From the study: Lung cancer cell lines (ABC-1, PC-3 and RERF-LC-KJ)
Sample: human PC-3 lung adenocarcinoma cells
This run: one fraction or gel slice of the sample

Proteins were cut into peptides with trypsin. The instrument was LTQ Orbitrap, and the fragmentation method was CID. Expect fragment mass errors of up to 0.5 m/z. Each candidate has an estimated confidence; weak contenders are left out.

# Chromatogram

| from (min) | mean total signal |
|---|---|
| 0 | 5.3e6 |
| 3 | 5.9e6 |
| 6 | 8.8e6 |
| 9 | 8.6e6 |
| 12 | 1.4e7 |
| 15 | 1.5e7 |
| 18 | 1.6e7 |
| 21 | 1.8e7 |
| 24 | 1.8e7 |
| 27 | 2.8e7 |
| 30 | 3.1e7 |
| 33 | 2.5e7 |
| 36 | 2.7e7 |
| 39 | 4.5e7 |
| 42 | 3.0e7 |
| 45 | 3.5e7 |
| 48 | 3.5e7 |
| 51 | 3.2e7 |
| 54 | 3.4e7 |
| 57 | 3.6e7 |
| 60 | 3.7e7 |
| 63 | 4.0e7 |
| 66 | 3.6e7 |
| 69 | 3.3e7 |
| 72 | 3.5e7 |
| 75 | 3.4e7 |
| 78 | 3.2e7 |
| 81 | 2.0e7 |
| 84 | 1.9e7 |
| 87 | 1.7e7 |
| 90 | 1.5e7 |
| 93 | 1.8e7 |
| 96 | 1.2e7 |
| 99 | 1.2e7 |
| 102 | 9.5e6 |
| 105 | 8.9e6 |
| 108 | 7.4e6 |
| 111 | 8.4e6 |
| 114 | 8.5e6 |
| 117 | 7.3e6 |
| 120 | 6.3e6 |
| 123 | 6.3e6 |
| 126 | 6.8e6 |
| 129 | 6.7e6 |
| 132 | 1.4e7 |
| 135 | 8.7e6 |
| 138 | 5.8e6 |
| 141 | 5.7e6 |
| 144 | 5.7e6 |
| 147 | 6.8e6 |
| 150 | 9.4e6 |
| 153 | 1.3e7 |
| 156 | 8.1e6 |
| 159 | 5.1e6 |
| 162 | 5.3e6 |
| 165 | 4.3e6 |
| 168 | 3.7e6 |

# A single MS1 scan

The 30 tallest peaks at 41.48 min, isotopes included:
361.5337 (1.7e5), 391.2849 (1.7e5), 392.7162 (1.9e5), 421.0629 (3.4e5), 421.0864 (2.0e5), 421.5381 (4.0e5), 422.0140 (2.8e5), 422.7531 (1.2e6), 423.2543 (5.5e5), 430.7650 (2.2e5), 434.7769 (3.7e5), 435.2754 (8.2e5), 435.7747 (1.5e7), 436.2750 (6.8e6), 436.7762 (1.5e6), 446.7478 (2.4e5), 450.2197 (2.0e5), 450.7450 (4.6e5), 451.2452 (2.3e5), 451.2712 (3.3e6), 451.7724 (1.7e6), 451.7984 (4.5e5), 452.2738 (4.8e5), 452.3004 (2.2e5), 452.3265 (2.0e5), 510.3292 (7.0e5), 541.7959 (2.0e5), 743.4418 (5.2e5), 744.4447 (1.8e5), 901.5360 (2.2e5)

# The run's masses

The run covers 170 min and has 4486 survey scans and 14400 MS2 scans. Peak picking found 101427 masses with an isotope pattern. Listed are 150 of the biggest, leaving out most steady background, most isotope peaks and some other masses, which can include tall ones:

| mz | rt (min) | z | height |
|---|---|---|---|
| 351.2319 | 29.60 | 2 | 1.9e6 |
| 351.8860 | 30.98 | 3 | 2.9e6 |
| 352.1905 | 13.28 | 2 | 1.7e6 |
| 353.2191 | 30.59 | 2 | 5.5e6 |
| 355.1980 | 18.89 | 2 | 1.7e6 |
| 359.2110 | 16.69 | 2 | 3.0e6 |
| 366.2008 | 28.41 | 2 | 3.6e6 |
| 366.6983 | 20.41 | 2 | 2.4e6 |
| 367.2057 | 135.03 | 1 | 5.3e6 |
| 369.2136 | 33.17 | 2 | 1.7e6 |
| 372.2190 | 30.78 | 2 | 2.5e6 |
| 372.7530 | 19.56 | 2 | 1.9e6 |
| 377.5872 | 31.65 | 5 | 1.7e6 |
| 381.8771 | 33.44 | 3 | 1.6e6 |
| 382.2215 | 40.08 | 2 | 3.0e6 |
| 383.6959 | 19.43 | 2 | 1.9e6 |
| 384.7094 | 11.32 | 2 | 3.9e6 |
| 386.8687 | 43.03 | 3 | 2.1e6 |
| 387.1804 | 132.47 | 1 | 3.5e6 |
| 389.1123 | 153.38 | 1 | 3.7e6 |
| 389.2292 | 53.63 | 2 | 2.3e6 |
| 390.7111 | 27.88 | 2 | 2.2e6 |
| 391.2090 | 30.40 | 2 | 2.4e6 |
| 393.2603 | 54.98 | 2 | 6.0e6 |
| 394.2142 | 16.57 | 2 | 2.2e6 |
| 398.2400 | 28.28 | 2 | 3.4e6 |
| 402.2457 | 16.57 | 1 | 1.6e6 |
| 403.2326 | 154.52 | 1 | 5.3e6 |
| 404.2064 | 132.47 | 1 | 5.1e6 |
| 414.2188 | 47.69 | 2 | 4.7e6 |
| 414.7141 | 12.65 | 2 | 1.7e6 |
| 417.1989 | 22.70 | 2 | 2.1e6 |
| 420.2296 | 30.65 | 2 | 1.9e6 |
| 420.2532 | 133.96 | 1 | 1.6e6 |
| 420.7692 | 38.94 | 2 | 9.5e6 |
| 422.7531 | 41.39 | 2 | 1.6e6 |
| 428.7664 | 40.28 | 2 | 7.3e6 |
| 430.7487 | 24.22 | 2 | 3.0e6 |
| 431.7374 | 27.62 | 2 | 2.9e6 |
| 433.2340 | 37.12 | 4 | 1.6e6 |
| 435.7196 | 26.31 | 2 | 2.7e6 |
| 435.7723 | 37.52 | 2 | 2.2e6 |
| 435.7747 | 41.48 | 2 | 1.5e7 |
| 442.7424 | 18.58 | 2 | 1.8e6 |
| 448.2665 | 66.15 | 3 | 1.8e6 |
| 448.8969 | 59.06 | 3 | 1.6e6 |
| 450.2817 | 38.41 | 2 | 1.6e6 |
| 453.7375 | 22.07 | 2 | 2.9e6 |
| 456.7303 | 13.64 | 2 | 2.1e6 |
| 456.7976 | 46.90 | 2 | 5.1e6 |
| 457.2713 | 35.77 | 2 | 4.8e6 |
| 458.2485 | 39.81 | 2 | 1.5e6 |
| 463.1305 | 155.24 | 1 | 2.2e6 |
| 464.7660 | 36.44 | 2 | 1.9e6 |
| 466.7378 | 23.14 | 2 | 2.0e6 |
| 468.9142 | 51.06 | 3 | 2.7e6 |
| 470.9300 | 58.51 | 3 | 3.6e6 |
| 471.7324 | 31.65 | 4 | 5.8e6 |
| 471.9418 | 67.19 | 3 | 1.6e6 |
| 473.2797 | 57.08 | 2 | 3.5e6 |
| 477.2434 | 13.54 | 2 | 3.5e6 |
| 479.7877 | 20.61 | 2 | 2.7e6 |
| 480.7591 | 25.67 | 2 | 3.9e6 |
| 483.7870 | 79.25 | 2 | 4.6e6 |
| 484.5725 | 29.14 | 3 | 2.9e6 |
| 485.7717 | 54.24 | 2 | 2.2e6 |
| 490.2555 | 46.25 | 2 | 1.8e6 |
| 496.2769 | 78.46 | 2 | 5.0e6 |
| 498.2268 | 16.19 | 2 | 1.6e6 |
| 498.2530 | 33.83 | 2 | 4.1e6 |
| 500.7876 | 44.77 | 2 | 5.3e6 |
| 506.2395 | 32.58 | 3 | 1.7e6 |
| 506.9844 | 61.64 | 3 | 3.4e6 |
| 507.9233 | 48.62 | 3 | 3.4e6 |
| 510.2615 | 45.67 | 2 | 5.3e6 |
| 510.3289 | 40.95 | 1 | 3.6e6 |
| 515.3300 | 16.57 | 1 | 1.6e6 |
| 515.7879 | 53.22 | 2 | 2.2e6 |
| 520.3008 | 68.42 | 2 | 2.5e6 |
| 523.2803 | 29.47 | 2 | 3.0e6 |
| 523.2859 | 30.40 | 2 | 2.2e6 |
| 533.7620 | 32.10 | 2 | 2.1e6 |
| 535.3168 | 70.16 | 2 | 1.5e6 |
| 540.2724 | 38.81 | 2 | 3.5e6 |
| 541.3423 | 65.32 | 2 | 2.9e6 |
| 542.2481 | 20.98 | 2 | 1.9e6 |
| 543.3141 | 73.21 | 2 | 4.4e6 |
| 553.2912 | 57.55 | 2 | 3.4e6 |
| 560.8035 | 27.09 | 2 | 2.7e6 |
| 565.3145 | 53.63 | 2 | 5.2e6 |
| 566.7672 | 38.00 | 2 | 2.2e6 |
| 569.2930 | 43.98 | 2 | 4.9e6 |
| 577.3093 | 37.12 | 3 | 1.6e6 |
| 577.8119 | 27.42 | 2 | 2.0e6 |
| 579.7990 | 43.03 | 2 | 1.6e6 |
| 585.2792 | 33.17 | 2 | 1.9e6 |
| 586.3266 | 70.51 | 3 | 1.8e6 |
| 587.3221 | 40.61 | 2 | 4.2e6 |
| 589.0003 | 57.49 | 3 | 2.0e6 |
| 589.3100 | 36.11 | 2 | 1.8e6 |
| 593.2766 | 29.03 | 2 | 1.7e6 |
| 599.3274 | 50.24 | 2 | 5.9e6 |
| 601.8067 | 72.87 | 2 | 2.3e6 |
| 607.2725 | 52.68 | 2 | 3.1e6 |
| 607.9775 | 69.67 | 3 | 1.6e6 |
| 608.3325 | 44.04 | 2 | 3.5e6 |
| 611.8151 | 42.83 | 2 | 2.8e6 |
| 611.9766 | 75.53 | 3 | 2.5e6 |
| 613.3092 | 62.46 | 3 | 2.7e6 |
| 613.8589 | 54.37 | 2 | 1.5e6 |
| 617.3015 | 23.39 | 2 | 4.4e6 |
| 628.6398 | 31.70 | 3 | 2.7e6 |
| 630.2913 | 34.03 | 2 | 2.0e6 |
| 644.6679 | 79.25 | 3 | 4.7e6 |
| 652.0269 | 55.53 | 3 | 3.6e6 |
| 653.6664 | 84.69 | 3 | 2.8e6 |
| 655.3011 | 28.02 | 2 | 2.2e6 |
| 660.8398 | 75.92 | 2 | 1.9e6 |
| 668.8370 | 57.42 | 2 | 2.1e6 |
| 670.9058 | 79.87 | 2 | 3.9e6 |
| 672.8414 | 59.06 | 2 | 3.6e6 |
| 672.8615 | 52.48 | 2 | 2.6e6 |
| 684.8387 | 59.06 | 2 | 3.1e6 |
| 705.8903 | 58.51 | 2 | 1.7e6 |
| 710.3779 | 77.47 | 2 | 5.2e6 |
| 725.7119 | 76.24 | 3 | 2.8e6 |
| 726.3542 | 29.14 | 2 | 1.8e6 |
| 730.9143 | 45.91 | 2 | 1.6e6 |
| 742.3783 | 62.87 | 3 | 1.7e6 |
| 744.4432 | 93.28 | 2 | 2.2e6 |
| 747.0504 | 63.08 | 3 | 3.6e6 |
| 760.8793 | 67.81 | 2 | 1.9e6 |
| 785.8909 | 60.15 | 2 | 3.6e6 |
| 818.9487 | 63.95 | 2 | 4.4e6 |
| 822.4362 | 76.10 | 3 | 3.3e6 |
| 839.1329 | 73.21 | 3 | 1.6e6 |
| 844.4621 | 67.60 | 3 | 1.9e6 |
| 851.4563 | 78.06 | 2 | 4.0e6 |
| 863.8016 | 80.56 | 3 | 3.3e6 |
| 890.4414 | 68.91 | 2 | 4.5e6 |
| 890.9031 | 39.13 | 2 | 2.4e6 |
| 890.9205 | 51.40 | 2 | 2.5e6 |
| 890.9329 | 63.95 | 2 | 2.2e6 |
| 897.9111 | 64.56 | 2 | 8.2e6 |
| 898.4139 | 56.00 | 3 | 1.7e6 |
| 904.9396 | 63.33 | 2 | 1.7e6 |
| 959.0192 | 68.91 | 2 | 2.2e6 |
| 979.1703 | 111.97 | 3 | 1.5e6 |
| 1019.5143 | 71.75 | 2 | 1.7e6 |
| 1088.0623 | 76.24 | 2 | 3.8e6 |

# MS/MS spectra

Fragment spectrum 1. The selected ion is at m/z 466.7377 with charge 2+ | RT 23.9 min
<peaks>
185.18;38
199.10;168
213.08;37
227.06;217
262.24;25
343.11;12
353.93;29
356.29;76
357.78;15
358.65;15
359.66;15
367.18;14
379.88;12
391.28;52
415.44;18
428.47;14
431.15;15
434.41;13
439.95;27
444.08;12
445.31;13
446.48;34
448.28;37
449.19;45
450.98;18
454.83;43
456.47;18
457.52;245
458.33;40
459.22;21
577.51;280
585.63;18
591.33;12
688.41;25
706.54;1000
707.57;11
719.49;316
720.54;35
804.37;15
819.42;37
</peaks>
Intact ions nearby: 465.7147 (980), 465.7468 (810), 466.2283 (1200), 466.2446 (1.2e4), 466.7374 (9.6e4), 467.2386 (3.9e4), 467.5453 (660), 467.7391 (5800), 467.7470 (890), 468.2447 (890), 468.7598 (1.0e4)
Peak identities: 706.54: y6, 577.51: y5, 457.52: precursor-H2O++, 227.06: b2, 199.10: a2, 356.29: b3, 391.28: y3, 819.42: y7, 353.93: y6++, 688.41: y6-H2O, 262.24: y2, 707.57: y6 isotope
Potential peptides:
- LLEGEESR (confidence 99%)
Source protein: Keratin, type II cytoskeletal 8 (KRT8, P05787) (or a close relative)

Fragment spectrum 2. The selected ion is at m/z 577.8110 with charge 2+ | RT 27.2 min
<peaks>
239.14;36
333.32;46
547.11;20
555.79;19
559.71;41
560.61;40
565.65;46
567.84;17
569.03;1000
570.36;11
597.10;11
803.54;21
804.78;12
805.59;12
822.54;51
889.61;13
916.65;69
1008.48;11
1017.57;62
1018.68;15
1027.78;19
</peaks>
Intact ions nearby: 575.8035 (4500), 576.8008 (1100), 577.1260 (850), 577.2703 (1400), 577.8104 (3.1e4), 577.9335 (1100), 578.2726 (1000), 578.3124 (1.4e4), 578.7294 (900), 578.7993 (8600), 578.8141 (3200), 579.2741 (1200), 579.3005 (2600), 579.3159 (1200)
Peak identities: 569.03: precursor-H2O++, 916.65: y8, 1017.57: y9, 822.54: b7, 333.32: y3, 239.14: b2, 803.54: y7, 1018.68: y9 isotope
Potential peptides:
- HTLNQIDSVK (confidence 99%)
Source protein: Alpha-2-HS-glycoprotein (AHSG, P12763, Bos taurus), a common contaminant

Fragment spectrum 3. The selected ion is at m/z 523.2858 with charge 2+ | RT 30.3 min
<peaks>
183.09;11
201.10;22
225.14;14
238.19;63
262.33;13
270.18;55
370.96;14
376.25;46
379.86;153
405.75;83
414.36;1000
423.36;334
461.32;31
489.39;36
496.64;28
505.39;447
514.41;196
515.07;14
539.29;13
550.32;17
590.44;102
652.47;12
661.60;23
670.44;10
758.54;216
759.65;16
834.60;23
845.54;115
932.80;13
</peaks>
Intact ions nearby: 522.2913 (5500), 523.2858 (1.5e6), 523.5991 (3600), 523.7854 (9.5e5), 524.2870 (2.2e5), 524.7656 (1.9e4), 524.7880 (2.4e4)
Peak identities: 414.36: y8-H2O++, 423.36: y8++, 758.54: y7, 514.41: precursor-H2O++, 379.86: y7++, 845.54: y8, 590.44: y5, 270.18: b3-H2O, 376.25: y3, 489.39: y4, 661.60: y6, 201.10: b2, 759.65: y7 isotope, 262.33: y2, 652.47: b7-H2O, 670.44: b7
Potential peptides:
- LSSPATLNSR (confidence 99%)
Source protein: Trypsin (P00761, Sus scrofa), a common contaminant

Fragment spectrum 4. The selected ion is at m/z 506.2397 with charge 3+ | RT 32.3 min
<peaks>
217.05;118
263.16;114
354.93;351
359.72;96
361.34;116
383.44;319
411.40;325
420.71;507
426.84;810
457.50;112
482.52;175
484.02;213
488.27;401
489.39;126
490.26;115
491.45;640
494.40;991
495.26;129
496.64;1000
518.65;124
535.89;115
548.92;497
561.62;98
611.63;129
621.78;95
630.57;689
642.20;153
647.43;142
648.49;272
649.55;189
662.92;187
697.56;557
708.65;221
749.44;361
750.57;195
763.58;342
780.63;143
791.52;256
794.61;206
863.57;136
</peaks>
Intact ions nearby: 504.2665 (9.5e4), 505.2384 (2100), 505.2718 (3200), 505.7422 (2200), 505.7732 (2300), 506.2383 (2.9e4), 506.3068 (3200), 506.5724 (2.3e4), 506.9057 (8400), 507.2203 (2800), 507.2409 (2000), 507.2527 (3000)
Peak identities: 426.84: y8++, 630.57: y11++, 491.45: y9++, 420.71: y11+++, 548.92: y10++, 488.27: b9-H2O++, 354.93: y6++, 411.40: y3, 383.44: y7++, 708.65: y6, 662.92: b12-H2O++, 482.52: y9-H2O++, 647.43: b5-H2O, 611.63: y5
Potential peptides:
- QEYDESGPSIVHR (confidence 99%)
Source protein: Actin, cytoplasmic 2 (ACTG1, P63261) (or a close relative)

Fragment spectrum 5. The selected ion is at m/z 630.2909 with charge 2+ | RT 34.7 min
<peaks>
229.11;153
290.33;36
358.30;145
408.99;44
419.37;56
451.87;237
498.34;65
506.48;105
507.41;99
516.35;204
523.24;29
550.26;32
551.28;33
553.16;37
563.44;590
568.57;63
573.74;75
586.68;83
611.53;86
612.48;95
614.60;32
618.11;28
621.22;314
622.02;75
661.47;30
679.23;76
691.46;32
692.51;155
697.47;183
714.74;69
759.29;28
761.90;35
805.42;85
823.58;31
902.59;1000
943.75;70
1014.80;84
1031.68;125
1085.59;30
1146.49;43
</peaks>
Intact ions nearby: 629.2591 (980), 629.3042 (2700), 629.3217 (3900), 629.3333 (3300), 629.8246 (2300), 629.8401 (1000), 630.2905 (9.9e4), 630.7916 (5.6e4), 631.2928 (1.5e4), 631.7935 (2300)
Peak identities: 902.59: y8, 563.44: y5, 621.22: precursor-H2O++, 451.87: y8++, 516.35: y9++, 697.47: b6, 692.51: y6, 229.11: b2, 358.30: b3, 1031.68: y9, 506.48: y4, 805.42: y7, 568.57: b5, 419.37: y3, 1146.49: y10, 290.33: y2, 823.58: b8-H2O, 1085.59: b10
Potential peptides:
- IDEPLEGSEDR (confidence 99%)
Source protein: Heterogeneous nuclear ribonucleoprotein K (HNRNPK, P61978)

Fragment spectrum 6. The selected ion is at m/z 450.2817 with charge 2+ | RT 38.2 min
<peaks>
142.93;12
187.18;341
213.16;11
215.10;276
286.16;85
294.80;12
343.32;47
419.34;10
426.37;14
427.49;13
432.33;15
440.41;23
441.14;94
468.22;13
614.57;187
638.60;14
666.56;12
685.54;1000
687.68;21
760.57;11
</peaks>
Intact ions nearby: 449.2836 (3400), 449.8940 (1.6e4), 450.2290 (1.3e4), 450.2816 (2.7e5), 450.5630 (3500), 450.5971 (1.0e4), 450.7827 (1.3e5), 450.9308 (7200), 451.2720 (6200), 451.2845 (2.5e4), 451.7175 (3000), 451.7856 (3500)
Peak identities: 685.54: y7, 187.18: a2, 215.10: b2, 614.57: y6, 441.14: precursor-H2O++, 286.16: b3, 343.32: y7++, 666.56: b7
Potential peptides:
- TIAPALVSK (confidence 90%)
Source protein: Alpha-enolase (ENO1, P06733)

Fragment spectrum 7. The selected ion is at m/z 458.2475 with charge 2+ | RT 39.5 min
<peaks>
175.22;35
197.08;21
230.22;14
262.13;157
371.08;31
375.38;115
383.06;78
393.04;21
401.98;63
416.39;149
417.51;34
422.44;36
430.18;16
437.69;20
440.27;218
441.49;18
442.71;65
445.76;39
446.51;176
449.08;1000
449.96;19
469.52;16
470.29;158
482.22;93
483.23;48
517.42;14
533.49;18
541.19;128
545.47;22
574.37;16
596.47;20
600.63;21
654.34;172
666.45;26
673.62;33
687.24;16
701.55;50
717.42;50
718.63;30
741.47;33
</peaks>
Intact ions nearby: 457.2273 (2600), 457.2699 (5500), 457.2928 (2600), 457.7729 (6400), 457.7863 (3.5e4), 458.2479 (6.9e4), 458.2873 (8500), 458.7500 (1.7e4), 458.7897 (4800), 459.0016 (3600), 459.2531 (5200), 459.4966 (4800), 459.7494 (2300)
Peak identities: 449.08: precursor-H2O++, 446.51: y4, 654.34: b6, 470.29: b4, 262.13: y2, 541.19: b5, 375.38: y3, 401.98: y7++, 175.22: y1, 673.62: y6, 741.47: b7, 371.08: b3, 545.47: y5
Potential peptides:
- (+42.01)-AEQVALSR (confidence 99%)
Source protein: Glucose-6-phosphate 1-dehydrogenase (G6PD, P11413)

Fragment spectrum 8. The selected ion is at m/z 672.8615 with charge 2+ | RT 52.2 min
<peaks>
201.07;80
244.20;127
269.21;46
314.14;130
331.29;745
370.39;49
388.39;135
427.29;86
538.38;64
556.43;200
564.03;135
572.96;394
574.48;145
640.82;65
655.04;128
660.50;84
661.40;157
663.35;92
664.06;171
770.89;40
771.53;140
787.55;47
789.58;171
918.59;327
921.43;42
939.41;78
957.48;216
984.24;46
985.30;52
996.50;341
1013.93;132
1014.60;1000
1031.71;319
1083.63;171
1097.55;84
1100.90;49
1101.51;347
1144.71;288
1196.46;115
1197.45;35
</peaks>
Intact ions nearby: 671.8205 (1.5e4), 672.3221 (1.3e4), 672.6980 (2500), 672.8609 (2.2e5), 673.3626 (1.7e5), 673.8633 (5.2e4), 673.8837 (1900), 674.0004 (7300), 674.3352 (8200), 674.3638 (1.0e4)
Peak identities: 1014.60: b9, 331.29: y3, 572.96: y10++, 1101.51: b10, 996.50: b9-H2O, 918.59: y8, 1031.71: y9, 1144.71: y10, 957.48: b8, 556.43: b5, 789.58: y7, 664.06: precursor-H2O++, 1083.63: b10-H2O, 661.40: y6, 574.48: y5, 771.53: b7, 388.39: y4, 564.03: y10-H2O++, 314.14: b3 or y3-NH3, 244.20: y2, 427.29: b4, 201.07: b2, 939.41: b8-H2O, 538.38: b5-H2O, 370.39: y4-H2O
Potential peptides:
- TVIIEQSWGSPK (confidence 99%)
Source protein: 60 kDa heat shock protein, mitochondrial (HSPD1, P10809)

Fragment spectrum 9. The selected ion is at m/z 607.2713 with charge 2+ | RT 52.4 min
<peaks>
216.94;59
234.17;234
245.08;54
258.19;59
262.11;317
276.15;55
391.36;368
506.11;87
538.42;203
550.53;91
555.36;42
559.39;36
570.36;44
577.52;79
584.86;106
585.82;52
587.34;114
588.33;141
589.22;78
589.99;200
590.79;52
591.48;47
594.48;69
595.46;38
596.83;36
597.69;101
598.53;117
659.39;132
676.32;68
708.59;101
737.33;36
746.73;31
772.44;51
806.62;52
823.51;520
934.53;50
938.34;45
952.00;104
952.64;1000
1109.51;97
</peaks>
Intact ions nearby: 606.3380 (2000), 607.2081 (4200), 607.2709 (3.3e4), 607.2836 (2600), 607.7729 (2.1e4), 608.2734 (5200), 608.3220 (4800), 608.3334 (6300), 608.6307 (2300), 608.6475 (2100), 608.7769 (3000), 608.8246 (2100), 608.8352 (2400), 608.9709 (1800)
Peak identities: 952.64: y8, 823.51: y7, 391.36: y3 or b3, 262.11: b2, 234.17: a2, 538.42: y4, 588.33: b5-NH3, 659.39: b6-NH3, 598.53: precursor-H2O++, 587.34: b5-H2O, 708.59: y6, 550.53: y9++, 506.11: b4, 577.52: a5, 676.32: b6, 258.19: y2-H2O, 276.15: y2, 245.08: b2-NH3, 934.53: y8-H2O, 591.48: y5-H2O, 938.34: b8
Potential peptides:
- NFEDVAFDEK (confidence 99%)
Source protein: Protein disulfide-isomerase (P4HB, P07237)

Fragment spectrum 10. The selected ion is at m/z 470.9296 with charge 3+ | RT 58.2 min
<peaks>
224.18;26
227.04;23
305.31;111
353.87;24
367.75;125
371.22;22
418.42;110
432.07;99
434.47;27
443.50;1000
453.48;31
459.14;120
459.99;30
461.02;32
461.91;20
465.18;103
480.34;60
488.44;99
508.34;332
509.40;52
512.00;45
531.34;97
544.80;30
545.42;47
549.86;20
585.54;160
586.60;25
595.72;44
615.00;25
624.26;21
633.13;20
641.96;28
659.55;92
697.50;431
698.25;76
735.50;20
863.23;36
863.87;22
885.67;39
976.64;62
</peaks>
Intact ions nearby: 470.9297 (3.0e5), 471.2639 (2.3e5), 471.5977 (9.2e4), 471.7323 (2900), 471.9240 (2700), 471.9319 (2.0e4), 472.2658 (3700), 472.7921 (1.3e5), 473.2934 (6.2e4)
Peak identities: 443.50: y8++, 508.34: b4-H2O, 585.54: y10++, 367.75: b6-H2O++, 305.31: y3, 418.42: y4, 465.18: precursor-H2O+++, 488.44: b8-H2O++, 432.07: b7-H2O++, 531.34: y5, 659.55: y6, 976.64: b8-NH3, 512.00: y9++, 885.67: y8, 641.96: y11++, 224.18: b2-H2O, 735.50: b6-NH3
Potential peptides:
- QLFHPEQLITGK (confidence 75%)
- QIFHPEQLITGK (confidence 20%)
The sequence fits with Ile and with Leu.
Source protein: Tubulin alpha-1B chain (TUBA1B, P68363) (or a close relative)

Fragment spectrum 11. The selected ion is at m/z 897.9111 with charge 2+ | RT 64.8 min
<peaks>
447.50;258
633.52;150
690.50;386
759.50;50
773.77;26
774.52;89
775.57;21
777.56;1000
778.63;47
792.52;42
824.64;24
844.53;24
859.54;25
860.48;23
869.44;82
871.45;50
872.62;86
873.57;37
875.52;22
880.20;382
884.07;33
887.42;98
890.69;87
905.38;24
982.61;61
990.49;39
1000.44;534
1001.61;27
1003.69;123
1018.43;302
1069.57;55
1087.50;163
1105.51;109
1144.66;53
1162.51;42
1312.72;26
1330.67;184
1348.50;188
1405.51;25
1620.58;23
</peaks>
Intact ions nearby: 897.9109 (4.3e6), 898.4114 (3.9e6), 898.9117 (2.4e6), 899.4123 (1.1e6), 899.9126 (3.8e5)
Peak identities: 690.50: b8, 1087.50: y11-H2O, 633.52: b7, 1105.51: y11, 887.42: y9-H2O, 890.69: b10, 872.62: b10-H2O, 1144.66: y12-H2O, 759.50: y16-H2O++, 1162.51: y12
Potential peptides:
- TGTTGQSGAESGTTEPSAR (confidence 60%)
- another sequence or form (confidence 40%)
Source protein: Mucin-19 (MUC19, Q7Z5P9), if the peptide is right

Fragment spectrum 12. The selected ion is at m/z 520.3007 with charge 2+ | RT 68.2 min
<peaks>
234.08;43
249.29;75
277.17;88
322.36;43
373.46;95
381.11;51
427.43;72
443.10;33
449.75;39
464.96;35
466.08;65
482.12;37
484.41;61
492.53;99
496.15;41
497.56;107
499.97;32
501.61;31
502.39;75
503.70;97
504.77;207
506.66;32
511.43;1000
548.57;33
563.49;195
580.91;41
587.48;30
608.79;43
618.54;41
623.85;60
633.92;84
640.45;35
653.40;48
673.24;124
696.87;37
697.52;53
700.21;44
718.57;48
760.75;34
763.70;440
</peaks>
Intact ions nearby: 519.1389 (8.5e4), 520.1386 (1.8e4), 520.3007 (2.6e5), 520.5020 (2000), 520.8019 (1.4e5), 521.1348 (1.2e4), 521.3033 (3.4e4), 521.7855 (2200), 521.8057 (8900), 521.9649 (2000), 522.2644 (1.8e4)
Peak identities: 511.43: precursor-H2O++, 763.70: y7, 563.49: y5, 492.53: y4, 373.46: y7-H2O++, 277.17: b2, 249.29: a2, 718.57: b7, 322.36: y2, 548.57: b5
Potential peptides:
- YLTVAAVFR (confidence 90%)
Source protein: Tubulin beta-4B chain (TUBB4B, P68371) (or a close relative)

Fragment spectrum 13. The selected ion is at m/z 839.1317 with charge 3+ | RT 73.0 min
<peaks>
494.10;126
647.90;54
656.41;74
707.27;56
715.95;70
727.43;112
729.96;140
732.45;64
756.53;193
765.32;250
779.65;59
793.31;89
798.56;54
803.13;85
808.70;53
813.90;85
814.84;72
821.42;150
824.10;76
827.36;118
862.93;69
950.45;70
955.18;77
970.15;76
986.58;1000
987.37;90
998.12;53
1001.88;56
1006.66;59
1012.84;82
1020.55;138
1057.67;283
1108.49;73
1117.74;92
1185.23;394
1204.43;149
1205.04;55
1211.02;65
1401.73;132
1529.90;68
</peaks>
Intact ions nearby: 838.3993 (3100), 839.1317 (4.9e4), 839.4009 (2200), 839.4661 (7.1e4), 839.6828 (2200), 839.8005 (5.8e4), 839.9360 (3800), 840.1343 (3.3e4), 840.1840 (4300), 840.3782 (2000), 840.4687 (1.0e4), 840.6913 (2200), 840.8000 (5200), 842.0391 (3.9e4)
Peak identities: 986.58: y9, 1185.23: b23++, 1057.67: y10, 765.32: b15++, 756.53: b15-H2O++, 1204.43: y11, 729.96: b14++, 1020.55: b20++, 494.10: y9++, 727.43: b7, 813.90: b16++, 970.15: b19++, 656.41: b13++, 1529.90: b15, 1006.66: y19-H2O++
Potential peptides:
- VETGVLKPGMVVTFAPVNVTTEVK (confidence 90%)
Source protein: Elongation factor 1-alpha 1 (EEF1A1, P68104) (or a close relative)

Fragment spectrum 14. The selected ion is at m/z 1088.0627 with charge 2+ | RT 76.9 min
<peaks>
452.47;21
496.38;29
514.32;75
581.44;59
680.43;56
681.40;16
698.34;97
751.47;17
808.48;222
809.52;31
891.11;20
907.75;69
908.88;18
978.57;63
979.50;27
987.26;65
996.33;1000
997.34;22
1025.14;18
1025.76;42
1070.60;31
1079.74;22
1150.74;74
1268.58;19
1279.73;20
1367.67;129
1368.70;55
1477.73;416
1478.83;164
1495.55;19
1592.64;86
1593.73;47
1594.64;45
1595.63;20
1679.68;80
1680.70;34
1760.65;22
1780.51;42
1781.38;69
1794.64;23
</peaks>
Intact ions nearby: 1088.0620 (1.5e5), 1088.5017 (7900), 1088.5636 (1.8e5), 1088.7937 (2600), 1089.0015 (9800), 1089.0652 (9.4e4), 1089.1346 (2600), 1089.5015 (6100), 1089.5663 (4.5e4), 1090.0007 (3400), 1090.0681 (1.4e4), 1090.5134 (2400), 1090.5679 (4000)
Peak identities: 996.33: y20++, 1477.73: y15, 808.48: y8, 1478.83: y15 isotope, 1367.67: b14, 698.34: b7, 1592.64: y16, 1679.68: y17, 1150.74: y12, 907.75: y9, 987.26: y20-H2O++, 978.57: y10, 581.44: y5, 1368.70: b14 isotope, 1593.73: y16 isotope, 1025.76: b10, 1680.70: y17 isotope, 809.52: y8 isotope, 496.38: b5, 979.50: y10 isotope, 452.47: y4, 1279.73: y13, 1268.58: b13, 908.88: y9 isotope, 751.47: y7
Potential peptides:
- LAPITSDPTEATAVGAVEASFK (confidence 99%)
Source protein: Pyruvate kinase PKM (PKM, P14618)

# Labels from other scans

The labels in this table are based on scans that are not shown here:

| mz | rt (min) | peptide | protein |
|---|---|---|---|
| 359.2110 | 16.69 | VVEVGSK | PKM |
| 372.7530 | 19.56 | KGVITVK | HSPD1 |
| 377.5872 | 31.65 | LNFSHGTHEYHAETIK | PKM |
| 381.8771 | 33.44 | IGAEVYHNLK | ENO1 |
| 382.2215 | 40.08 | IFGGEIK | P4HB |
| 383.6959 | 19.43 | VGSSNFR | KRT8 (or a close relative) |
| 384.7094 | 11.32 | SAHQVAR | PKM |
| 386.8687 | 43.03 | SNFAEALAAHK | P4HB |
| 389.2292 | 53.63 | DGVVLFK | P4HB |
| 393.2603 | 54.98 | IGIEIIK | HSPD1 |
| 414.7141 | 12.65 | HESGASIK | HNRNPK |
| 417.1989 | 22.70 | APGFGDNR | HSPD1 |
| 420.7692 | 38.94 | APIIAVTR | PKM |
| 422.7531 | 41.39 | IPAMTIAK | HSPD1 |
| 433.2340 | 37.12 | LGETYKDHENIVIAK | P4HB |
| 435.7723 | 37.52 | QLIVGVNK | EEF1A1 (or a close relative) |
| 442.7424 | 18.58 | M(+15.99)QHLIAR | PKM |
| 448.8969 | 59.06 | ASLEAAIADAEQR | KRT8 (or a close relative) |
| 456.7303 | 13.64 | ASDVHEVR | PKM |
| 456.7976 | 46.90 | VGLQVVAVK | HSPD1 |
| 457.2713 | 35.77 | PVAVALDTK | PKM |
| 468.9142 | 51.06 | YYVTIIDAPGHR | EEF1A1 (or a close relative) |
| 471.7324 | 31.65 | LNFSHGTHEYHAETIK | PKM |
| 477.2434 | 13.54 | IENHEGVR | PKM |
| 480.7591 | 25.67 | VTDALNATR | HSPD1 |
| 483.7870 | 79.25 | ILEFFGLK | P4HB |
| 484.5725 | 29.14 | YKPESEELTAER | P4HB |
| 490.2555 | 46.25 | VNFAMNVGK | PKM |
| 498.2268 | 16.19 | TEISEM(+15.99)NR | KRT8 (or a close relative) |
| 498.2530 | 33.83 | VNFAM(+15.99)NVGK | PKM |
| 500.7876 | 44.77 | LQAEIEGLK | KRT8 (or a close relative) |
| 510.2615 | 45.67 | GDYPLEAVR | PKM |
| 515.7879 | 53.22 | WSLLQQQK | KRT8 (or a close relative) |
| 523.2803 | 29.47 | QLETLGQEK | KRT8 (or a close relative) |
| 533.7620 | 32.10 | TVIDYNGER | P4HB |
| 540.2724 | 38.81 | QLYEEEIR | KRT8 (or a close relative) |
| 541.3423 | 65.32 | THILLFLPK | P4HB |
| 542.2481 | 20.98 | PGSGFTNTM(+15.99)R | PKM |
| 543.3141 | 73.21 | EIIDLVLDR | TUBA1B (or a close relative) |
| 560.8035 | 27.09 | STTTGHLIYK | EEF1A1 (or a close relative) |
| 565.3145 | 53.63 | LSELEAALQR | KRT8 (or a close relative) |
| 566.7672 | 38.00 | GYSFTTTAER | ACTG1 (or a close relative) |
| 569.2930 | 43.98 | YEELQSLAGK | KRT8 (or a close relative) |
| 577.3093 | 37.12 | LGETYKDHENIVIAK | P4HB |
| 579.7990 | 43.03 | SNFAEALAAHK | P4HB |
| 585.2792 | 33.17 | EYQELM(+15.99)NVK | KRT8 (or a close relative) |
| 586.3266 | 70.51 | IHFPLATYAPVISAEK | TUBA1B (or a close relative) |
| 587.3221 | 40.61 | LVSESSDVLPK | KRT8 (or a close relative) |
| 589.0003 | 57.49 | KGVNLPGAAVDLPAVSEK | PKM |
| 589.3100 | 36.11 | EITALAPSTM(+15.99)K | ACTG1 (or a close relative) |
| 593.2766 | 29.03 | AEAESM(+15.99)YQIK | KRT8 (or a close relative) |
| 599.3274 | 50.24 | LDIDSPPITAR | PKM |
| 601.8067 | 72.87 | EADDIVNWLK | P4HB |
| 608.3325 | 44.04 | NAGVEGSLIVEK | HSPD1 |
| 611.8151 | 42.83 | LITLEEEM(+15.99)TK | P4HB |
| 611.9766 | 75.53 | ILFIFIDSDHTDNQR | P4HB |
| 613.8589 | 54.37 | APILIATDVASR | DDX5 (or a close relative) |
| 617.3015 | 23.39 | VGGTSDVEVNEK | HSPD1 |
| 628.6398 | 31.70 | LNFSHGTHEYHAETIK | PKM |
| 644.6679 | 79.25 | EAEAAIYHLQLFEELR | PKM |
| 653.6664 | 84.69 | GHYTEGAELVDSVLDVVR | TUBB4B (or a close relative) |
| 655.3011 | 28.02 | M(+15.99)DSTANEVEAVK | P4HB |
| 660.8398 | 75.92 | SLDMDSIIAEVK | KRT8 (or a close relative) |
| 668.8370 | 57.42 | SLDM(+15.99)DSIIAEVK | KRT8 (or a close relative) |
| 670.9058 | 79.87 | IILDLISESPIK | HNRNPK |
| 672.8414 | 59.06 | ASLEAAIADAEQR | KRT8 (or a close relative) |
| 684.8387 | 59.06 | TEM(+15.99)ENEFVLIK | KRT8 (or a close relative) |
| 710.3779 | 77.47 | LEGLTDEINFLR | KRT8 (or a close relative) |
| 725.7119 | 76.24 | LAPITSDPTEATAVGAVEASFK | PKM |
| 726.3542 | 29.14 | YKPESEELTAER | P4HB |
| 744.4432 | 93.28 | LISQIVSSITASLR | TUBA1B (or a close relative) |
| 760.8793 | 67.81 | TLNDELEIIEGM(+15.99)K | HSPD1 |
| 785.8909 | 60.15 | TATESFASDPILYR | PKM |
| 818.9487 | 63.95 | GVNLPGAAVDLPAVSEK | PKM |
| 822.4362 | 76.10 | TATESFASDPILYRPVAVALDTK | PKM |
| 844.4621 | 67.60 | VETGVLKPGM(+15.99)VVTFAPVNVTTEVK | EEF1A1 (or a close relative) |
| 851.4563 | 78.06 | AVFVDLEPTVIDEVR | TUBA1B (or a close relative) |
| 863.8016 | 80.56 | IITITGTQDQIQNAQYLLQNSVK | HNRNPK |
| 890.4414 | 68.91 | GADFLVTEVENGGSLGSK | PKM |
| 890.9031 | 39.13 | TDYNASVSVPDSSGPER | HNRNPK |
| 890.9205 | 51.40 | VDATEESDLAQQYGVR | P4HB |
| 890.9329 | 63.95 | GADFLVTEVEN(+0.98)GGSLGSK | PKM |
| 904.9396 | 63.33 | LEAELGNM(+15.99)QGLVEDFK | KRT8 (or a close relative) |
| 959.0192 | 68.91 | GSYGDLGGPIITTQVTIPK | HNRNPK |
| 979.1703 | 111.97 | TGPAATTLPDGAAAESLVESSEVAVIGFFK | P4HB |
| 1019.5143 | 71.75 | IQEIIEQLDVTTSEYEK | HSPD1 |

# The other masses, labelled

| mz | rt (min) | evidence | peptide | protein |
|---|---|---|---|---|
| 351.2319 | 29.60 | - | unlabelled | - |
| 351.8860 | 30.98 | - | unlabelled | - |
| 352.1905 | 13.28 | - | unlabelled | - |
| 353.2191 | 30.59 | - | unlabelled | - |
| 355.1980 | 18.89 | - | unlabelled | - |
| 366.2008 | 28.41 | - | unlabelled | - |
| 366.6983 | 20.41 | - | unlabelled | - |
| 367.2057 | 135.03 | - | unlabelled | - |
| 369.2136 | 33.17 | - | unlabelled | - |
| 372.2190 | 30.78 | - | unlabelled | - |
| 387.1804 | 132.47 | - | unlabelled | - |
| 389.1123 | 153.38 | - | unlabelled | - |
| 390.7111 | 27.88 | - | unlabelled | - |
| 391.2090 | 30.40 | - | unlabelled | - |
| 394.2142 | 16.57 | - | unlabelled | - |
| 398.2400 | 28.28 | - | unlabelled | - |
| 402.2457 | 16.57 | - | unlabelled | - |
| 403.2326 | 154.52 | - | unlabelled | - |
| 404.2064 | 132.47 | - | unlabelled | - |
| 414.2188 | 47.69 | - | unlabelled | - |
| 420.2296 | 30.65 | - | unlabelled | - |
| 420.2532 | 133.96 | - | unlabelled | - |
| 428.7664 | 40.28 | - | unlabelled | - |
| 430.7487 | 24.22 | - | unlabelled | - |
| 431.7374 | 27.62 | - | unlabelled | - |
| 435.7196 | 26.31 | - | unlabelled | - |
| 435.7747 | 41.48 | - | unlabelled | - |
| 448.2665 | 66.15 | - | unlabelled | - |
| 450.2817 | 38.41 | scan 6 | TIAPALVSK | ENO1 |
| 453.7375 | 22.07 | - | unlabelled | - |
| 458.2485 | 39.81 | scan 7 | (+42.01)-AEQVALSR | G6PD |
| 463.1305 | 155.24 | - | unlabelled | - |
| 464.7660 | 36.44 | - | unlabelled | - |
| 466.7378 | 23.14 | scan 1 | LLEGEESR | KRT8 (or a close relative) |
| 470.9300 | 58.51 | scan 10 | QLFHPEQLITGK (I or L uncertain) | TUBA1B (or a close relative) |
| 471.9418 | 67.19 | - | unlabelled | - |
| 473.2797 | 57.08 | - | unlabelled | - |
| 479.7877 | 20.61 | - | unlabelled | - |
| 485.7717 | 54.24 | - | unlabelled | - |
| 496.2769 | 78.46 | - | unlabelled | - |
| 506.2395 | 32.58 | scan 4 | QEYDESGPSIVHR | ACTG1 (or a close relative) |
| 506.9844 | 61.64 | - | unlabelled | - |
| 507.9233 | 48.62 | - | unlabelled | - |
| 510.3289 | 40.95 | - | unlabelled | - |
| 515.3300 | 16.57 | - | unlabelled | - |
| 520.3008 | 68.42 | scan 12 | YLTVAAVFR | TUBB4B (or a close relative) |
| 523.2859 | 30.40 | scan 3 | LSSPATLNSR | Trypsin (P00761) of Sus scrofa, a contaminant |
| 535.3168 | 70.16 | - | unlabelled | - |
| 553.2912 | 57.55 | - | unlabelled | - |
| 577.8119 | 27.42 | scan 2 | HTLNQIDSVK | AHSG of Bos taurus, a contaminant |
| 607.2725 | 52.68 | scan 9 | NFEDVAFDEK | P4HB |
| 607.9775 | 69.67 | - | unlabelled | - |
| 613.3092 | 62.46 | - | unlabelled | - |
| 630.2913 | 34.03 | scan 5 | IDEPLEGSEDR | HNRNPK |
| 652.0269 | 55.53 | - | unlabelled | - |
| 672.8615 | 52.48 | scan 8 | TVIIEQSWGSPK | HSPD1 |
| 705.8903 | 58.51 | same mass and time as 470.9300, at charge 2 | QLFHPEQLITGK (I or L uncertain) | TUBA1B (or a close relative) |
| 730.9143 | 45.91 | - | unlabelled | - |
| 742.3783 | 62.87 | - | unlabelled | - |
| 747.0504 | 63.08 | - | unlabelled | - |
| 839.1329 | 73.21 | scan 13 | VETGVLKPGMVVTFAPVNVTTEVK | EEF1A1 (or a close relative) |
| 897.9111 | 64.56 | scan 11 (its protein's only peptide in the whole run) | TGTTGQSGAESGTTEPSAR (uncertain) | MUC19, if the peptide is right (rests on one peptide) |
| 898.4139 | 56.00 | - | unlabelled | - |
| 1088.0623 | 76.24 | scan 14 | LAPITSDPTEATAVGAVEASFK | PKM |

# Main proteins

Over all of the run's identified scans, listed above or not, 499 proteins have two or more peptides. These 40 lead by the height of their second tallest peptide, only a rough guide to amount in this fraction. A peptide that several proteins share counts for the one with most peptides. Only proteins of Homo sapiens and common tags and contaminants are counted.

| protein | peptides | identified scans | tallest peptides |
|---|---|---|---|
| Pyruvate kinase PKM (PKM, P14618) | 52 | 118 | 9.5e6 7.8e6 5.9e6 |
| 60 kDa heat shock protein, mitochondrial (HSPD1, P10809) | 39 | 145 | 6.0e6 5.2e6 5.1e6 |
| Keratin, type II cytoskeletal 8 (KRT8, P05787) | 38 | 95 | 5.3e6 5.2e6 5.2e6 |
| Elongation factor 1-alpha 1 (EEF1A1, P68104) (or a close relative) | 17 | 41 | 4.5e6 4.4e6 2.9e6 |
| Tubulin alpha-1B chain (TUBA1B, P68363) (or a close relative) | 24 | 55 | 4.4e6 4.0e6 3.9e6 |
| Heterogeneous nuclear ribonucleoprotein K (HNRNPK, P61978) | 27 | 59 | 3.9e6 3.3e6 2.9e6 |
| Protein disulfide-isomerase (P4HB, P07237) | 37 | 75 | 4.6e6 3.1e6 3.0e6 |
| Trypsin (P00761, Sus scrofa), a common contaminant | 7 | 17 | 1.0e7 2.7e6 2.2e6 |
| Tubulin beta-4B chain (TUBB4B, P68371) | 21 | 47 | 2.8e6 2.5e6 1.6e6 |
| Actin, cytoplasmic 2 (ACTG1, P63261) | 17 | 35 | 2.4e6 2.2e6 1.8e6 |
| Alpha-enolase (ENO1, P06733) | 20 | 38 | 1.8e6 1.6e6 1.6e6 |
| Glucose-6-phosphate 1-dehydrogenase (G6PD, P11413) | 30 | 48 | 1.5e6 1.5e6 1.4e6 |
| Nucleosome assembly protein 1-like 1 (NAP1L1, P55209) | 12 | 21 | 1.5e6 1.5e6 1.5e6 |
| Tubulin beta chain (TUBB, P07437) | 5 | 13 | 1.8e6 1.4e6 9.5e5 |
| Stress-induced-phosphoprotein 1 (STIP1, P31948) | 33 | 54 | 1.5e6 1.3e6 1.2e6 |
| Protein disulfide-isomerase A3 (PDIA3, P30101) | 21 | 35 | 1.5e6 1.3e6 1.3e6 |
| Plastin-3 (PLS3, P13797) | 30 | 46 | 1.3e6 1.2e6 7.8e5 |
| Calreticulin (CALR, P27797) | 26 | 38 | 1.3e6 1.2e6 1.2e6 |
| Alpha-2-HS-glycoprotein (AHSG, P12763, Bos taurus), a common contaminant | 10 | 17 | 2.0e6 1.2e6 6.0e5 |
| T-complex protein 1 subunit theta (CCT8, P50990) | 29 | 47 | 1.1e6 1.1e6 1.0e6 |
| T-complex protein 1 subunit gamma (CCT3, P49368) | 23 | 38 | 1.3e6 1.1e6 9.6e5 |
| ATP synthase F(1) complex subunit alpha, mitochondrial (ATP5F1A, P25705) | 24 | 37 | 1.2e6 1.1e6 9.6e5 |
| Insulin-like growth factor 2 mRNA-binding protein 3 (IGF2BP3, O00425) | 23 | 37 | 1.1e6 1.1e6 1.0e6 |
| Transketolase (TKT, P29401) | 21 | 36 | 1.3e6 1.1e6 9.6e5 |
| T-complex protein 1 subunit epsilon (CCT5, P48643) | 29 | 57 | 1.1e6 1.0e6 7.6e5 |
| T-complex protein 1 subunit zeta (CCT6A, P40227) | 20 | 32 | 9.8e5 9.6e5 9.4e5 |
| RNA-binding protein FUS (FUS, P35637) | 7 | 13 | 9.0e5 8.7e5 7.1e5 |
| Tyrosine--tRNA ligase, cytoplasmic (YARS1, P54577) | 25 | 34 | 1.1e6 8.5e5 7.6e5 |
| T-complex protein 1 subunit eta (CCT7, Q99832) | 20 | 33 | 9.7e5 8.5e5 8.0e5 |
| Probable ATP-dependent RNA helicase DDX5 (DDX5, P17844) | 20 | 31 | 1.5e6 8.2e5 6.9e5 |
| T-complex protein 1 subunit alpha (TCP1, P17987) | 24 | 33 | 8.2e5 7.9e5 7.5e5 |
| Non-POU domain-containing octamer-binding protein (NONO, Q15233) | 21 | 49 | 1.1e6 7.8e5 6.6e5 |
| UTP--glucose-1-phosphate uridylyltransferase (UGP2, Q16851) | 18 | 30 | 1.1e6 7.8e5 6.9e5 |
| Heat shock cognate 71 kDa protein (HSPA8, P11142) | 20 | 27 | 9.2e5 7.8e5 6.2e5 |
| Heterogeneous nuclear ribonucleoprotein Q (SYNCRIP, O60506) | 21 | 33 | 8.1e5 7.6e5 6.4e5 |
| T-complex protein 1 subunit delta (CCT4, P50991) | 19 | 24 | 7.9e5 7.6e5 6.3e5 |
| EH domain-containing protein 1 (EHD1, Q9H4M9) | 29 | 42 | 1.0e6 7.3e5 6.7e5 |
| Serine/threonine-protein phosphatase 2A 65 kDa regulatory subunit A alpha isoform (PPP2R1A, P30153) | 20 | 34 | 9.6e5 7.3e5 6.2e5 |
| Alpha-1-antiproteinase (SERPINA1, P34955, Bos taurus), a common contaminant | 13 | 18 | 1.0e6 7.0e5 6.2e5 |
| Heat shock 70 kDa protein 1A (HSPA1A, P0DMV8) | 19 | 32 | 7.8e5 6.9e5 6.7e5 |